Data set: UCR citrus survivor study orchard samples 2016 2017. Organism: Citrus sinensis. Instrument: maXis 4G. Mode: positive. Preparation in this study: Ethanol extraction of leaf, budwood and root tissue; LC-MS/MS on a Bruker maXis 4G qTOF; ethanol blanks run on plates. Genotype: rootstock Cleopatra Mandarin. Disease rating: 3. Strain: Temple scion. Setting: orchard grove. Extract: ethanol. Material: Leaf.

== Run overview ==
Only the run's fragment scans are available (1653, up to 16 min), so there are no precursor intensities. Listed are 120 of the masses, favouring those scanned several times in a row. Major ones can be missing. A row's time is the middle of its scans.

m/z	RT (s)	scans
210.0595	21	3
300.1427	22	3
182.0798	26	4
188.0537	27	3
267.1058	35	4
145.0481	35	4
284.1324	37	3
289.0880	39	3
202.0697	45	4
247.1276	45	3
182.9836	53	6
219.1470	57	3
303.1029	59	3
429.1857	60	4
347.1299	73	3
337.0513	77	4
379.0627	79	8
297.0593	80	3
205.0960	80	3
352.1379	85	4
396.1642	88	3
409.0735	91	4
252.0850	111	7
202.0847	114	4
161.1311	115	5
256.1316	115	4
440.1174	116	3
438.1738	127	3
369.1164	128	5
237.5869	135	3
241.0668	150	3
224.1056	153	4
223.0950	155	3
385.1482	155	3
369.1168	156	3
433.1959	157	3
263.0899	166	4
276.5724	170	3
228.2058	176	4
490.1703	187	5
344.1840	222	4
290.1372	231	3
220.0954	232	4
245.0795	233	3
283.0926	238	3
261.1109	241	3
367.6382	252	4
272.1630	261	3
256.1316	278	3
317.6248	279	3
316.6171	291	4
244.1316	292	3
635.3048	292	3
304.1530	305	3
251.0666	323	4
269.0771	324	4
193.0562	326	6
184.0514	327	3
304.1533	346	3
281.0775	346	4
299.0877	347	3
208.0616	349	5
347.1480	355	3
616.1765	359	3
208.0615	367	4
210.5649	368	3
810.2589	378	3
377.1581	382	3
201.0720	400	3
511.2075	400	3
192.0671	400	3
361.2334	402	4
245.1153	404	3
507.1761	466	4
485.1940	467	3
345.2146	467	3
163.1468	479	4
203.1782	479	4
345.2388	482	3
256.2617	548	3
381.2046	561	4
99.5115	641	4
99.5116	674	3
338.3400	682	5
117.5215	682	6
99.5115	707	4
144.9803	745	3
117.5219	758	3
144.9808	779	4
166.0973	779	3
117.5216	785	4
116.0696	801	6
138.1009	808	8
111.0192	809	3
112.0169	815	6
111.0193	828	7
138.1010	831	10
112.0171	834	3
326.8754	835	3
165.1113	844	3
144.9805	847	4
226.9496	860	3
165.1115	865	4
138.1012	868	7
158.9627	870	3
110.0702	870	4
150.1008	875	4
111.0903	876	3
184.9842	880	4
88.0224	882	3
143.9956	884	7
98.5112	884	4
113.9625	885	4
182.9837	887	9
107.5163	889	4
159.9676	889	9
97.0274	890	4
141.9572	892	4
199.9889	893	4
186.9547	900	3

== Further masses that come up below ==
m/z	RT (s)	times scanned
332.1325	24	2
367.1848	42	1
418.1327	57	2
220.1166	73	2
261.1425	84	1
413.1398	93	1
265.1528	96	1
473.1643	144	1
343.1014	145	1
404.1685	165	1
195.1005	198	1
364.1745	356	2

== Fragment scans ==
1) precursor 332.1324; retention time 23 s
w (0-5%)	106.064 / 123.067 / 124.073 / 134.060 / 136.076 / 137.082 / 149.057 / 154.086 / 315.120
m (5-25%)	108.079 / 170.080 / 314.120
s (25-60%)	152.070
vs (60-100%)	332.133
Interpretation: [M+H]+ of C14H21NO8; a weak lead is Pyridoxine + O-Hex, Cc1ncc(COC2OC(CO)C(O)C(O)C2O)c(CO)c1O or something close to it. Confidence 0.66. Likely class: Pyridines and derivatives.
Ranked candidates for C14H21NO8 [M+H]+:
  Pyridoxine + O-Hex, Cc1ncc(COC2OC(CO)C(O)C(O)C2O)c(CO)c1O 0.24
  Cc1ncc(COCC2OC(O)C(O)C(O)C2O)c(CO)c1O 0.06
  Cc1ncc(COC2(CO)OC(CO)C(O)C2O)c(CO)c1O 0.04
  something else 0.66
Annotated peaks:
  332.133 C14H22NO8+ (precursor)
  314.120 C14H20NO7+ loss of H2O
  170.080 C8H12NO3+ loss of C6H10O5
  152.070 C8H10NO2+ loss of C6H12O6
  134.060 C8H8NO+ loss of C6H14O7

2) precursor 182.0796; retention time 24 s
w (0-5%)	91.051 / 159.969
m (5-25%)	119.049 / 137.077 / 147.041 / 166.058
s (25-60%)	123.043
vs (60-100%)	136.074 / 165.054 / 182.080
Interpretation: [M+H]+ of Tyrosine (C9H11NO3); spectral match. NC(Cc1ccc(O)cc1)C(=O)O. (Organic acids and derivatives / Carboxylic acids and derivatives).
Annotated peaks:
  182.080 C9H12NO3+ (precursor)
  165.054 C9H9O3+ loss of NH3
  136.074 C8H10NO+ loss of CH2O2
  123.043 C7H7O2+ loss of C2H5NO
  119.049 C8H7O+ loss of CH5NO2

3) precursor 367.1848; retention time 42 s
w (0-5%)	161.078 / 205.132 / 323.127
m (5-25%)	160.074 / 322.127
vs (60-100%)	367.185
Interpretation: [M+H]+ of C18H26N2O6; a weak lead is CN(C)CCc1c[nH]c2ccc(OC3OC(CO)C(O)C(O)C3O)cc12 or something close to it. Confidence 0.54.
Annotated peaks:
  367.185 C18H27N2O6+ (precursor)
  322.127 C16H20NO6+ loss of C2H7N
  205.132 C12H17N2O+ loss of C6H10O5
  160.074 C10H10NO+

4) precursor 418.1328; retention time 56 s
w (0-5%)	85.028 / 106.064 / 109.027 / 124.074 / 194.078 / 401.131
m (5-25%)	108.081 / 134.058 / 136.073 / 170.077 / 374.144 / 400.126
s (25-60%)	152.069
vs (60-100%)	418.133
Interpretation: [M+H]+ of C17H23NO11; a weak lead is Cc1ncc(COC2OC(COC(=O)CC(=O)O)C(O)C(O)C2O)c(CO)c1O or something close to it. This scan alone may not settle the call. Confidence 0.66.
Annotated peaks:
  418.133 C17H24NO11+ (precursor)
  152.069 C8H10NO2+
  134.058 C8H8NO+
  109.027 C6H5O2+
  108.081 C7H10N+
  106.064 C7H8N+
  85.028 C4H5O2+

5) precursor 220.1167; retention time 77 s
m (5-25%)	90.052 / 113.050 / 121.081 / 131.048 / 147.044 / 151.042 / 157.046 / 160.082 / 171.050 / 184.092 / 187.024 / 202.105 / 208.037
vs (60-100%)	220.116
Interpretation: [M+H]+ of C9H17NO5; best candidate, uncertain: pantothenic acid, CC(C)(CO)C(O)C(=O)NCCC(=O)O.

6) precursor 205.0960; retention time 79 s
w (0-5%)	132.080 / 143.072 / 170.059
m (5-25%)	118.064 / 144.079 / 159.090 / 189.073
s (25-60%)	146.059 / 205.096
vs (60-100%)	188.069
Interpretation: [M+H]+ of Tryptophan (C11H12N2O2); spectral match. NC(Cc1c[nH]c2ccccc12)C(=O)O The spectrum does not separate it from O=C(O)CNCc1c[nH]c2ccccc12. Class: Organoheterocyclic compounds / Indoles and derivatives.
Annotated peaks:
  205.096 C11H13N2O2+ (precursor)
  188.069 C11H10NO2+ loss of NH3
  170.059 C11H8NO+ loss of H2O + NH3
  159.090 C10H11N2+ loss of CH2O2
  146.059 C9H8NO+ loss of C2H5NO
  144.079 C10H10N+ loss of CH3NO2
  132.080 C9H10N+ loss of C2H3NO2
  118.064 C8H8N+ loss of C3H5NO2

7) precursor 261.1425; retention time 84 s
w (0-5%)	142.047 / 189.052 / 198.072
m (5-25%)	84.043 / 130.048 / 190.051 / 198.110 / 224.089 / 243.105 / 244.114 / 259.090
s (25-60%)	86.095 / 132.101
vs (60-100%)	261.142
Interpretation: [M+H]+ of C11H20N2O5; a weak lead is gamma-Glutamylleucine, CC(C)CC(NC(=O)CCC(N)C(=O)O)C(=O)O or something close to it. Confidence 0.58. Likely class: Carboxylic acids and derivatives.
Ranked candidates for C11H20N2O5 [M+H]+:
  gamma-Glutamylleucine, CC(C)CC(NC(=O)CCC(N)C(=O)O)C(=O)O 0.43
  gamma-Glu-Ile, CCC(C)C(NC(=O)CCC(N)C(=O)O)C(=O)O 0.25
  2-[[(4S)-4-amino-4-carboxybutanoyl]amino]hexanoic acid, CCCCC(NC(=O)CCC(N)C(=O)O)C(=O)O 0.04
  something else 0.28
Annotated peaks:
  261.142 C11H21N2O5+ (precursor)
  198.110 C10H16NO3+ loss of CH5NO2
  132.101 C6H14NO2+ loss of C5H7NO3
  130.048 C5H8NO3+ loss of C6H13NO2
  86.095 C5H12N+ loss of C6H9NO5

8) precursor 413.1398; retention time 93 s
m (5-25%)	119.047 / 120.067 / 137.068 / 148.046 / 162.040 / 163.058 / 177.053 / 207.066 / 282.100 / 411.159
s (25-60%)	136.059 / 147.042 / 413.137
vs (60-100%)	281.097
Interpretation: [M+H]+ of C15H20N6O8; a weak lead is N6-Threonylcarbamoyladenosine, CC(O)C(NC(=O)Nc1ncnc2c1ncn2C1OC(CO)C(O)C1O)C(=O)O or something close to it. Confidence 0.65.
Ranked candidates for C15H20N6O8 [M+H]+:
  N6-Threonylcarbamoyladenosine, CC(O)C(NC(=O)Nc1ncnc2c1ncn2C1OC(CO)C(O)C1O)C(=O)O 0.43
  CC(O)C(NC(=O)Nc1ncnc2c1ncn2C1(CO)OCC(O)C1O)C(=O)O 0.04
  something else 0.53
Annotated peaks:
  413.137 C15H21N6O8+ (precursor)
  281.097 C10H13N6O4+ loss of C5H8O4
  207.066 C12H7N4+
  177.053 C10H9O3+
  162.040 C6H4N5O+
  147.042 C9H7O2+
  136.059 C4H10NO4+
  120.067 C7H8N2+•
  119.047 C6H5N3+•

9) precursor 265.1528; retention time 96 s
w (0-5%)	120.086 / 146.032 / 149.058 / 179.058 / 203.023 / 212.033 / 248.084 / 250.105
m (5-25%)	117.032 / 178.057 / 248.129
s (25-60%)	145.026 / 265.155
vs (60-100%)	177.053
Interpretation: [M+H]+ of C14H20N2O3; a weak lead is Feruloylputrescine, COc1cc(C=CC(=O)NCCCCN)ccc1O or something close to it. This scan alone may not settle the call. Confidence 0.54.
Ranked candidates for C14H20N2O3 [M+H]+:
  Feruloylputrescine, COc1cc(C=CC(=O)NCCCCN)ccc1O 0.47
  COc1ccc(C=CC(=O)NCCCCN)cc1O 0.13
  something else 0.40
Annotated peaks:
  265.155 C14H21N2O3+ (precursor)
  177.053 C10H9O3+ loss of C4H12N2
  117.032 C8H5O+ loss of C6H16N2O2

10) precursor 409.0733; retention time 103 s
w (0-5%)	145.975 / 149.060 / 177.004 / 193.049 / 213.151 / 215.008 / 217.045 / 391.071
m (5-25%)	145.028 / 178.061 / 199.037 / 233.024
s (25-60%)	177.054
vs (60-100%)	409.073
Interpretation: Likely O-Feruloylgalactaric acid, COc1cc(C=CC(=O)OC(C(=O)O)C(O)C(O)C(O)C(=O)O)ccc1O or a close isomer (C16H18O11, [M+Na]+). This scan alone may not settle the call. Confidence 0.71.
Ranked candidates for C16H18O11 [M+Na]+:
  O-Feruloylgalactaric acid, COc1cc(C=CC(=O)OC(C(=O)O)C(O)C(O)C(O)C(=O)O)ccc1O 0.37
  something else 0.63
Annotated peaks:
  409.073 C16H18NaO11+ (precursor)
  199.037 C12H7O3+
  193.049 C10H9O4+
  178.061 C10H10O3+•
  177.054 C10H9O3+
  145.028 C9H5O2+

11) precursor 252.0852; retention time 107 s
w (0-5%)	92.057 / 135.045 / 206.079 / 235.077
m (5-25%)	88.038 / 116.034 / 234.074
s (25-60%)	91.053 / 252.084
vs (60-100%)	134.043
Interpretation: C12H13NO5, seen as [M+H]+. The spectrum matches Phenylacetylaspartic acid, O=C(O)CC(NC(=O)Cc1ccccc1)C(=O)O (MSI level 2). Class: Organic acids and derivatives > Carboxylic acids and derivatives.
Annotated peaks:
  252.084 C12H14NO5+ (precursor)
  234.074 C12H12NO4+ loss of H2O
  206.079 C11H12NO3+ loss of CH2O2
  134.043 C4H8NO4+ loss of C8H6O
  116.034 C4H6NO3+ loss of C8H8O2
  91.053 C7H7+ benzyl/tropylium
  88.038 C3H6NO2+ loss of C9H8O3

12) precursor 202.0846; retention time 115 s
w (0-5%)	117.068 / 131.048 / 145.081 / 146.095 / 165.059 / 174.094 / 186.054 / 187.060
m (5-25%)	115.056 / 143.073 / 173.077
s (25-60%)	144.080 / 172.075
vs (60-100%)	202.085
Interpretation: C12H12NO2+; most likely C12H11NO2 as [M+H]+. No structure assigned. This scan alone may not settle the call. Confidence 0.76.
Annotated peaks:
  202.085 C12H12NO2+ (precursor)
  186.054 C11H8NO2+ loss of CH4
  172.075 C11H10NO+ loss of CH2O
  146.095 C10H12N+ loss of C2O2
  144.080 C10H10N+ loss of C2H2O2
  143.073 C10H9N+•
  131.048 C9H7O+ loss of C3H5NO
  117.068 C9H9+ loss of C3H3NO2

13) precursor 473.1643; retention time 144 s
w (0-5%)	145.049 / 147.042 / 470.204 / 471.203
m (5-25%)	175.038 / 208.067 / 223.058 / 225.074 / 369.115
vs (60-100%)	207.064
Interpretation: [M+H]+ of C21H28O12; a weak lead is COc1cc(C=CC(=O)OCC2OC(OC(C)(C)C(=O)O)C(O)C(O)C2O)cc(OC)c1O or something close to it. Confidence 0.51. Likely class: Cinnamic acids and derivatives.
Annotated peaks:
  369.115 C17H21O9+ loss of C4H8O3
  225.074 C11H13O5+
  223.058 C11H11O5+
  207.064 C11H11O4+
  175.038 C10H7O3+
  147.042 C9H7O2+

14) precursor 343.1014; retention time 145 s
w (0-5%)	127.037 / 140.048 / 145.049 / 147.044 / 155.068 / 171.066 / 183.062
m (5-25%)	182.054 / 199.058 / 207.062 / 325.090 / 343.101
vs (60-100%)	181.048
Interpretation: [M+H-H2O]+ of C15H20O10; a weak lead is COc1cc(C(=O)OCC2OC(O)C(O)C(O)C2O)cc(OC)c1O or something close to it. Confidence 0.56. Likely class: Tannins.
Annotated peaks:
  343.101 C15H19O9+ (precursor)
  325.090 C15H17O8+ loss of H2O
  199.058 C9H11O5+ loss of C6H8O4
  181.048 C9H9O4+ loss of C6H10O5

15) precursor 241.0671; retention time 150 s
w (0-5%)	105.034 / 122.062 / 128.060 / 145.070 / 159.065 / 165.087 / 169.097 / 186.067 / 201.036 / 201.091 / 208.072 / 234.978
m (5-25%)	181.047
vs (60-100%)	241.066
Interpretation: [M+Na]+ of C9H14O6; best candidate, uncertain: triacetin, CC(=O)OCC(COC(C)=O)OC(C)=O. Confidence 0.58.
Ranked candidates for C9H14O6 [M+Na]+:
  triacetin, CC(=O)OCC(COC(C)=O)OC(C)=O 0.58
  dimethyl 3-acetyloxypentanedioate, COC(=O)CC(CC(=O)OC)OC(C)=O 0.07
  something else 0.35
Annotated peaks:
  241.066 C9H14NaO6+ (precursor)
  201.036 C6H10NaO6+ loss of C3H4
  181.047 C7H10NaO4+ loss of C2H4O2

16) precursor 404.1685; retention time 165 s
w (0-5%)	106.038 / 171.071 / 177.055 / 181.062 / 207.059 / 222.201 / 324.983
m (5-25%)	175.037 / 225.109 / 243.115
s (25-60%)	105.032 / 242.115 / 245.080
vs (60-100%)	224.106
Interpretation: [M+H]+ of C21H25NO7; a weak lead is O=C(NCC(OC1OC(CO)C(O)C(O)C1O)c1ccccc1)c1ccccc1 or something close to it. Confidence 0.67.
Annotated peaks:
  242.115 C15H16NO2+ loss of C6H10O5
  224.106 C15H14NO+ loss of C6H12O6
  175.037 C10H7O3+
  105.032 C7H5O+

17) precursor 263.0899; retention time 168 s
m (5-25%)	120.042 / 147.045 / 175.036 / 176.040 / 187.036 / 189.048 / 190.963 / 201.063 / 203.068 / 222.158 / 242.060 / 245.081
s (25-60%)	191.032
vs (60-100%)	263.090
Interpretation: C14H15O5+; most likely C14H14O5 as [M+H]+. No structure assigned.

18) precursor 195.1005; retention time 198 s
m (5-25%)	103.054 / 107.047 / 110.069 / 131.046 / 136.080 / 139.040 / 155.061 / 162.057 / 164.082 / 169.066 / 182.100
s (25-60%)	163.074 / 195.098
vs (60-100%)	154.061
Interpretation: [M+H]+ of C11H14O3; a weak lead is Methoxyeugenol, C=CCc1cc(OC)c(O)c(OC)c1 or something close to it. Confidence 0.60. Likely class: Phenols. This scan alone may not settle the call.
Ranked candidates for C11H14O3 [M+H]+:
  Methoxyeugenol, C=CCc1cc(OC)c(O)c(OC)c1 0.39
  2,5-Dimethoxy-4-(2-propenyl)phenol, C=CCc1cc(OC)c(O)cc1OC 0.08
  C=CCc1cc(O)c(OC)c(OC)c1 0.04
  something else 0.49
Annotated peaks:
  195.098 C11H15O3+ (precursor)
  163.074 C10H11O2+ loss of CH4O
  154.061 C8H10O3+•
  103.054 C8H7+ loss of C3H8O3

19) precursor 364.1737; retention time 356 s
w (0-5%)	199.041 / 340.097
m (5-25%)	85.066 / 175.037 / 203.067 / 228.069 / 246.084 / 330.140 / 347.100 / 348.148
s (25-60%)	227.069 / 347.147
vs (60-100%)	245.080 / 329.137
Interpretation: [M+NH4]+ of C19H22O6; a weak lead is CC(C)CC(=O)OC1C(O)c2c(ccc3ccc(=O)oc23)OC1(C)C or something close to it. Confidence 0.51. Likely class: Coumarins and derivatives.
Ranked candidates for C19H22O6 [M+NH4]+:
  CC(C)CC(=O)OC1C(O)c2c(ccc3ccc(=O)oc23)OC1(C)C 0.34
  CC(C)CC(=O)OC1c2c(ccc3ccc(=O)oc23)OC(C)(C)C1O 0.08
  CCC(C)C(=O)OC1C(O)c2c(ccc3ccc(=O)oc23)OC1(C)C 0.06
  CCC(C)C(=O)OC1c2c(ccc3ccc(=O)oc23)OC(C)(C)C1O 0.03
  something else 0.49
Annotated peaks:
  347.147 C19H23O6+ loss of NH3
  329.137 C19H21O5+ loss of H2O + NH3
  245.080 C14H13O4+ loss of C5H13NO2
  175.037 C10H7O3+ loss of C9H19NO3

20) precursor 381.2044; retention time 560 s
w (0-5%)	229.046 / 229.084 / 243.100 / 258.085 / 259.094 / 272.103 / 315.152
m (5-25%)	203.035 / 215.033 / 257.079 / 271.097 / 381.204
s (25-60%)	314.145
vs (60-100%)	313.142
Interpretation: C24H29O4+; most likely C24H28O4 as [M+H]+. No structure assigned. Confidence 0.86. Likely class: Coumarins and derivatives.
Ranked candidates for C24H28O4 [M+H]+:
  Ponfolin, C=CC(C)(C)Oc1c2c(c(C(C)(C)C=C)c3oc(=O)ccc13)OC(C)(C)C=C2 0.48
  Clausarin, C=CC(C)(C)c1cc2c(O)c3c(c(C(C)(C)C=C)c2oc1=O)OC(C)(C)C=C3 0.06
  something else 0.46
Annotated peaks:
  381.204 C24H29O4+ (precursor)
  313.142 C19H21O4+ loss of C5H8
  259.094 C15H15O4+ loss of C9H14
  257.079 C15H13O4+ loss of C9H16

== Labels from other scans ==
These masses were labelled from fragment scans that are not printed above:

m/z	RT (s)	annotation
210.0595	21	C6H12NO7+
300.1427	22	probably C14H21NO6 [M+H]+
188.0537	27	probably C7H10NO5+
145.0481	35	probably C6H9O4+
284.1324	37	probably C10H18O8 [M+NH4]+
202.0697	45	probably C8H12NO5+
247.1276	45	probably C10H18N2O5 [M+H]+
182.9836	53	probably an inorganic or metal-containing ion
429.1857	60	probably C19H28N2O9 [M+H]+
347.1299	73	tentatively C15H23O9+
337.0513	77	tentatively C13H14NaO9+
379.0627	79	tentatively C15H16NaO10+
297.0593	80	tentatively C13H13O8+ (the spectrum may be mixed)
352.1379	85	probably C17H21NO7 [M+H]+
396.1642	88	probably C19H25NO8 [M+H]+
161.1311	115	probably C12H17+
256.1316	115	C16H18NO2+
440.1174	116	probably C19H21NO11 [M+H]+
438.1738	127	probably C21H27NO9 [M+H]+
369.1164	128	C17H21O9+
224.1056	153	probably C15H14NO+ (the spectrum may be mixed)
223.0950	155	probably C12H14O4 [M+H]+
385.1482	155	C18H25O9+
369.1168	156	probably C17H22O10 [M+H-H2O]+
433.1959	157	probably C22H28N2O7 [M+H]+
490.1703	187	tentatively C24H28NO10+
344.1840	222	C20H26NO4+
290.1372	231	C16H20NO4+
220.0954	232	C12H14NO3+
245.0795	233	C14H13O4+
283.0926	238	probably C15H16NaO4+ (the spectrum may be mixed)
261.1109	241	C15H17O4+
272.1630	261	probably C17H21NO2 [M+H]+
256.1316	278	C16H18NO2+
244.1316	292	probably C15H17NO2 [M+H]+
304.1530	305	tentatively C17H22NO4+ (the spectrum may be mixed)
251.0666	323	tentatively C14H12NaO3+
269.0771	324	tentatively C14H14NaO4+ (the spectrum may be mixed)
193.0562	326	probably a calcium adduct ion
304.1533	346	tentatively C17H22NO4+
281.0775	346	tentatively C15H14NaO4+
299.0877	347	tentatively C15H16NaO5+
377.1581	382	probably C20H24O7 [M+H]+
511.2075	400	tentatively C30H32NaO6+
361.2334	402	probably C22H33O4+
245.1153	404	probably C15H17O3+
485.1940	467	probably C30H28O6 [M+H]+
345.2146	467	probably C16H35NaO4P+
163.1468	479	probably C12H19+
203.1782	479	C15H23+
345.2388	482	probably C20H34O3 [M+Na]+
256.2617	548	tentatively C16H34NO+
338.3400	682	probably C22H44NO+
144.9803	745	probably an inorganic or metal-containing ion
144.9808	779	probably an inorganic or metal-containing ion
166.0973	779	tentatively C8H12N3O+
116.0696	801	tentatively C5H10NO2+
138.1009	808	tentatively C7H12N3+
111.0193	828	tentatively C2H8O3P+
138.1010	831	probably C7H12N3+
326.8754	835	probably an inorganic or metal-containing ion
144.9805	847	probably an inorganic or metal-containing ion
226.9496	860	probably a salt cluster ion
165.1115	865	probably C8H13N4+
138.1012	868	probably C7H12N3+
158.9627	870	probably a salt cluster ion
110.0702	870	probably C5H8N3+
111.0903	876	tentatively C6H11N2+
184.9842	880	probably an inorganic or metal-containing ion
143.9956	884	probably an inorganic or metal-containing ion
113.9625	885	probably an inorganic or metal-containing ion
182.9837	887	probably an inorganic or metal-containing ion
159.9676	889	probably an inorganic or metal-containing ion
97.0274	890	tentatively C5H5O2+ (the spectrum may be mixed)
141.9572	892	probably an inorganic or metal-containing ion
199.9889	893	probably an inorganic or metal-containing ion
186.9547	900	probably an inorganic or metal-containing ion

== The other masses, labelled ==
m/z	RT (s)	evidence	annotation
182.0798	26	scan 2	putatively Tyrosine, C9H11NO3 [M+H]+
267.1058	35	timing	probably [M+H]+ of the molecule that gives 284.1324 (C10H18O8)
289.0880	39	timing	probably [M+Na]+ of the molecule that gives 284.1324 (C10H18O8)
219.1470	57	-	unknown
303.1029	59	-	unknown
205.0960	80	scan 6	putatively Tryptophan or an isomer, C11H12N2O2 [M+H]+
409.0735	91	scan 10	likely O-Feruloylgalactaric acid or an isomer, C16H18O11 [M+Na]+
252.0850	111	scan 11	putatively Phenylacetylaspartic acid, C12H13NO5 [M+H]+
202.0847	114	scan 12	probably C12H11NO2 [M+H]+
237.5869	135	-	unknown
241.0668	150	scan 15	tentatively triacetin, C9H14O6 [M+Na]+
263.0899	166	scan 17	probably C14H14O5 [M+H]+
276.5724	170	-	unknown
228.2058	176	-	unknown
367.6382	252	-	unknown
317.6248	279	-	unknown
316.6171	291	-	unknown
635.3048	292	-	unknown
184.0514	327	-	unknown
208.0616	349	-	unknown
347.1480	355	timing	probably [M+H]+ of the molecule that gives 364.1745 (C19H22O6)
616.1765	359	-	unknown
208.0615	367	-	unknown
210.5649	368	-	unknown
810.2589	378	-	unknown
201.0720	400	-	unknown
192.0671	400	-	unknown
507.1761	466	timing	probably [M+Na]+ of the molecule that gives 485.1940 (C30H28O6)
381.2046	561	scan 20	probably C24H28O4 [M+H]+
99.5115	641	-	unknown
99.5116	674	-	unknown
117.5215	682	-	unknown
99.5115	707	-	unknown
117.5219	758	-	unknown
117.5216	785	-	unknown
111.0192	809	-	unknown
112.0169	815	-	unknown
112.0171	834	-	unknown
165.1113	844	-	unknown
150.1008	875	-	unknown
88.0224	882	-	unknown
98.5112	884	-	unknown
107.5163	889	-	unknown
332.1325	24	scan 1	tentatively Pyridoxine + O-Hex or an isomer, C14H21NO8 [M+H]+
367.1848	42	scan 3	tentatively CN(C)CCc1c[nH]c2ccc(OC3OC(CO)C(O)C(O)C3O)cc12 or an isomer, C18H26N2O6 [M+H]+
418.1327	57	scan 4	tentatively Cc1ncc(COC2OC(COC(=O)CC(=O)O)C(O)C(O)C2O)c(CO)c1O or an isomer, C17H23NO11 [M+H]+
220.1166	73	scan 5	tentatively pantothenic acid, C9H17NO5 [M+H]+
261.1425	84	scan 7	tentatively gamma-Glutamylleucine or an isomer, C11H20N2O5 [M+H]+
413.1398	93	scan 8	tentatively N6-Threonylcarbamoyladenosine or an isomer, C15H20N6O8 [M+H]+
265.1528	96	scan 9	tentatively Feruloylputrescine or an isomer, C14H20N2O3 [M+H]+
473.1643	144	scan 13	tentatively COc1cc(C=CC(=O)OCC2OC(OC(C)(C)C(=O)O)C(O)C(O)C2O)cc(OC)c1O or an isomer, C21H28O12 [M+H]+
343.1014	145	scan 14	tentatively COc1cc(C(=O)OCC2OC(O)C(O)C(O)C2O)cc(OC)c1O or an isomer, C15H20O10 [M+H-H2O]+
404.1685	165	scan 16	tentatively O=C(NCC(OC1OC(CO)C(O)C(O)C1O)c1ccccc1)c1ccccc1 or an isomer, C21H25NO7 [M+H]+
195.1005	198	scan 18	tentatively Methoxyeugenol or an isomer, C11H14O3 [M+H]+
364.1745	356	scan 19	tentatively CC(C)CC(=O)OC1C(O)c2c(ccc3ccc(=O)oc23)OC1(C)C or an isomer, C19H22O6 [M+NH4]+

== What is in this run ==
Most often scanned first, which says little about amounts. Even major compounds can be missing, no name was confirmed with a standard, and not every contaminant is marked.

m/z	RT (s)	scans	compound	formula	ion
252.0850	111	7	putatively Phenylacetylaspartic acid	C12H13NO5	[M+H]+
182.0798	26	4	putatively Tyrosine	C9H11NO3	[M+H]+
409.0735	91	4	likely O-Feruloylgalactaric acid or an isomer	C16H18O11	[M+Na]+
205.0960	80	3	putatively Tryptophan or an isomer	C11H12N2O2	[M+H]+
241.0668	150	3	tentatively triacetin	C9H14O6	[M+Na]+
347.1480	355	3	tentatively CC(C)CC(=O)OC1C(O)c2c(ccc3ccc(=O)oc23)OC1(C)C or an isomer	C19H22O6	probably [M+H]+
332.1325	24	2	tentatively Pyridoxine + O-Hex or an isomer	C14H21NO8	[M+H]+
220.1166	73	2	tentatively pantothenic acid	C9H17NO5	[M+H]+
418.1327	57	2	tentatively Cc1ncc(COC2OC(COC(=O)CC(=O)O)C(O)C(O)C2O)c(CO)c1O or an isomer	C17H23NO11	[M+H]+
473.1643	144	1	tentatively COc1cc(C=CC(=O)OCC2OC(OC(C)(C)C(=O)O)C(O)C(O)C2O)cc(OC)c1O or an isomer	C21H28O12	[M+H]+
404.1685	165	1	tentatively O=C(NCC(OC1OC(CO)C(O)C(O)C1O)c1ccccc1)c1ccccc1 or an isomer	C21H25NO7	[M+H]+
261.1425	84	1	tentatively gamma-Glutamylleucine or an isomer	C11H20N2O5	[M+H]+
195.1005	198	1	tentatively Methoxyeugenol or an isomer	C11H14O3	[M+H]+
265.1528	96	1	tentatively Feruloylputrescine or an isomer	C14H20N2O3	[M+H]+
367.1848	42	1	tentatively CN(C)CCc1c[nH]c2ccc(OC3OC(CO)C(O)C(O)C3O)cc12 or an isomer	C18H26N2O6	[M+H]+
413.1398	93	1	tentatively N6-Threonylcarbamoyladenosine or an isomer	C15H20N6O8	[M+H]+
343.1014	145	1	tentatively COc1cc(C(=O)OCC2OC(O)C(O)C(O)C2O)cc(OC)c1O or an isomer	C15H20O10	[M+H-H2O]+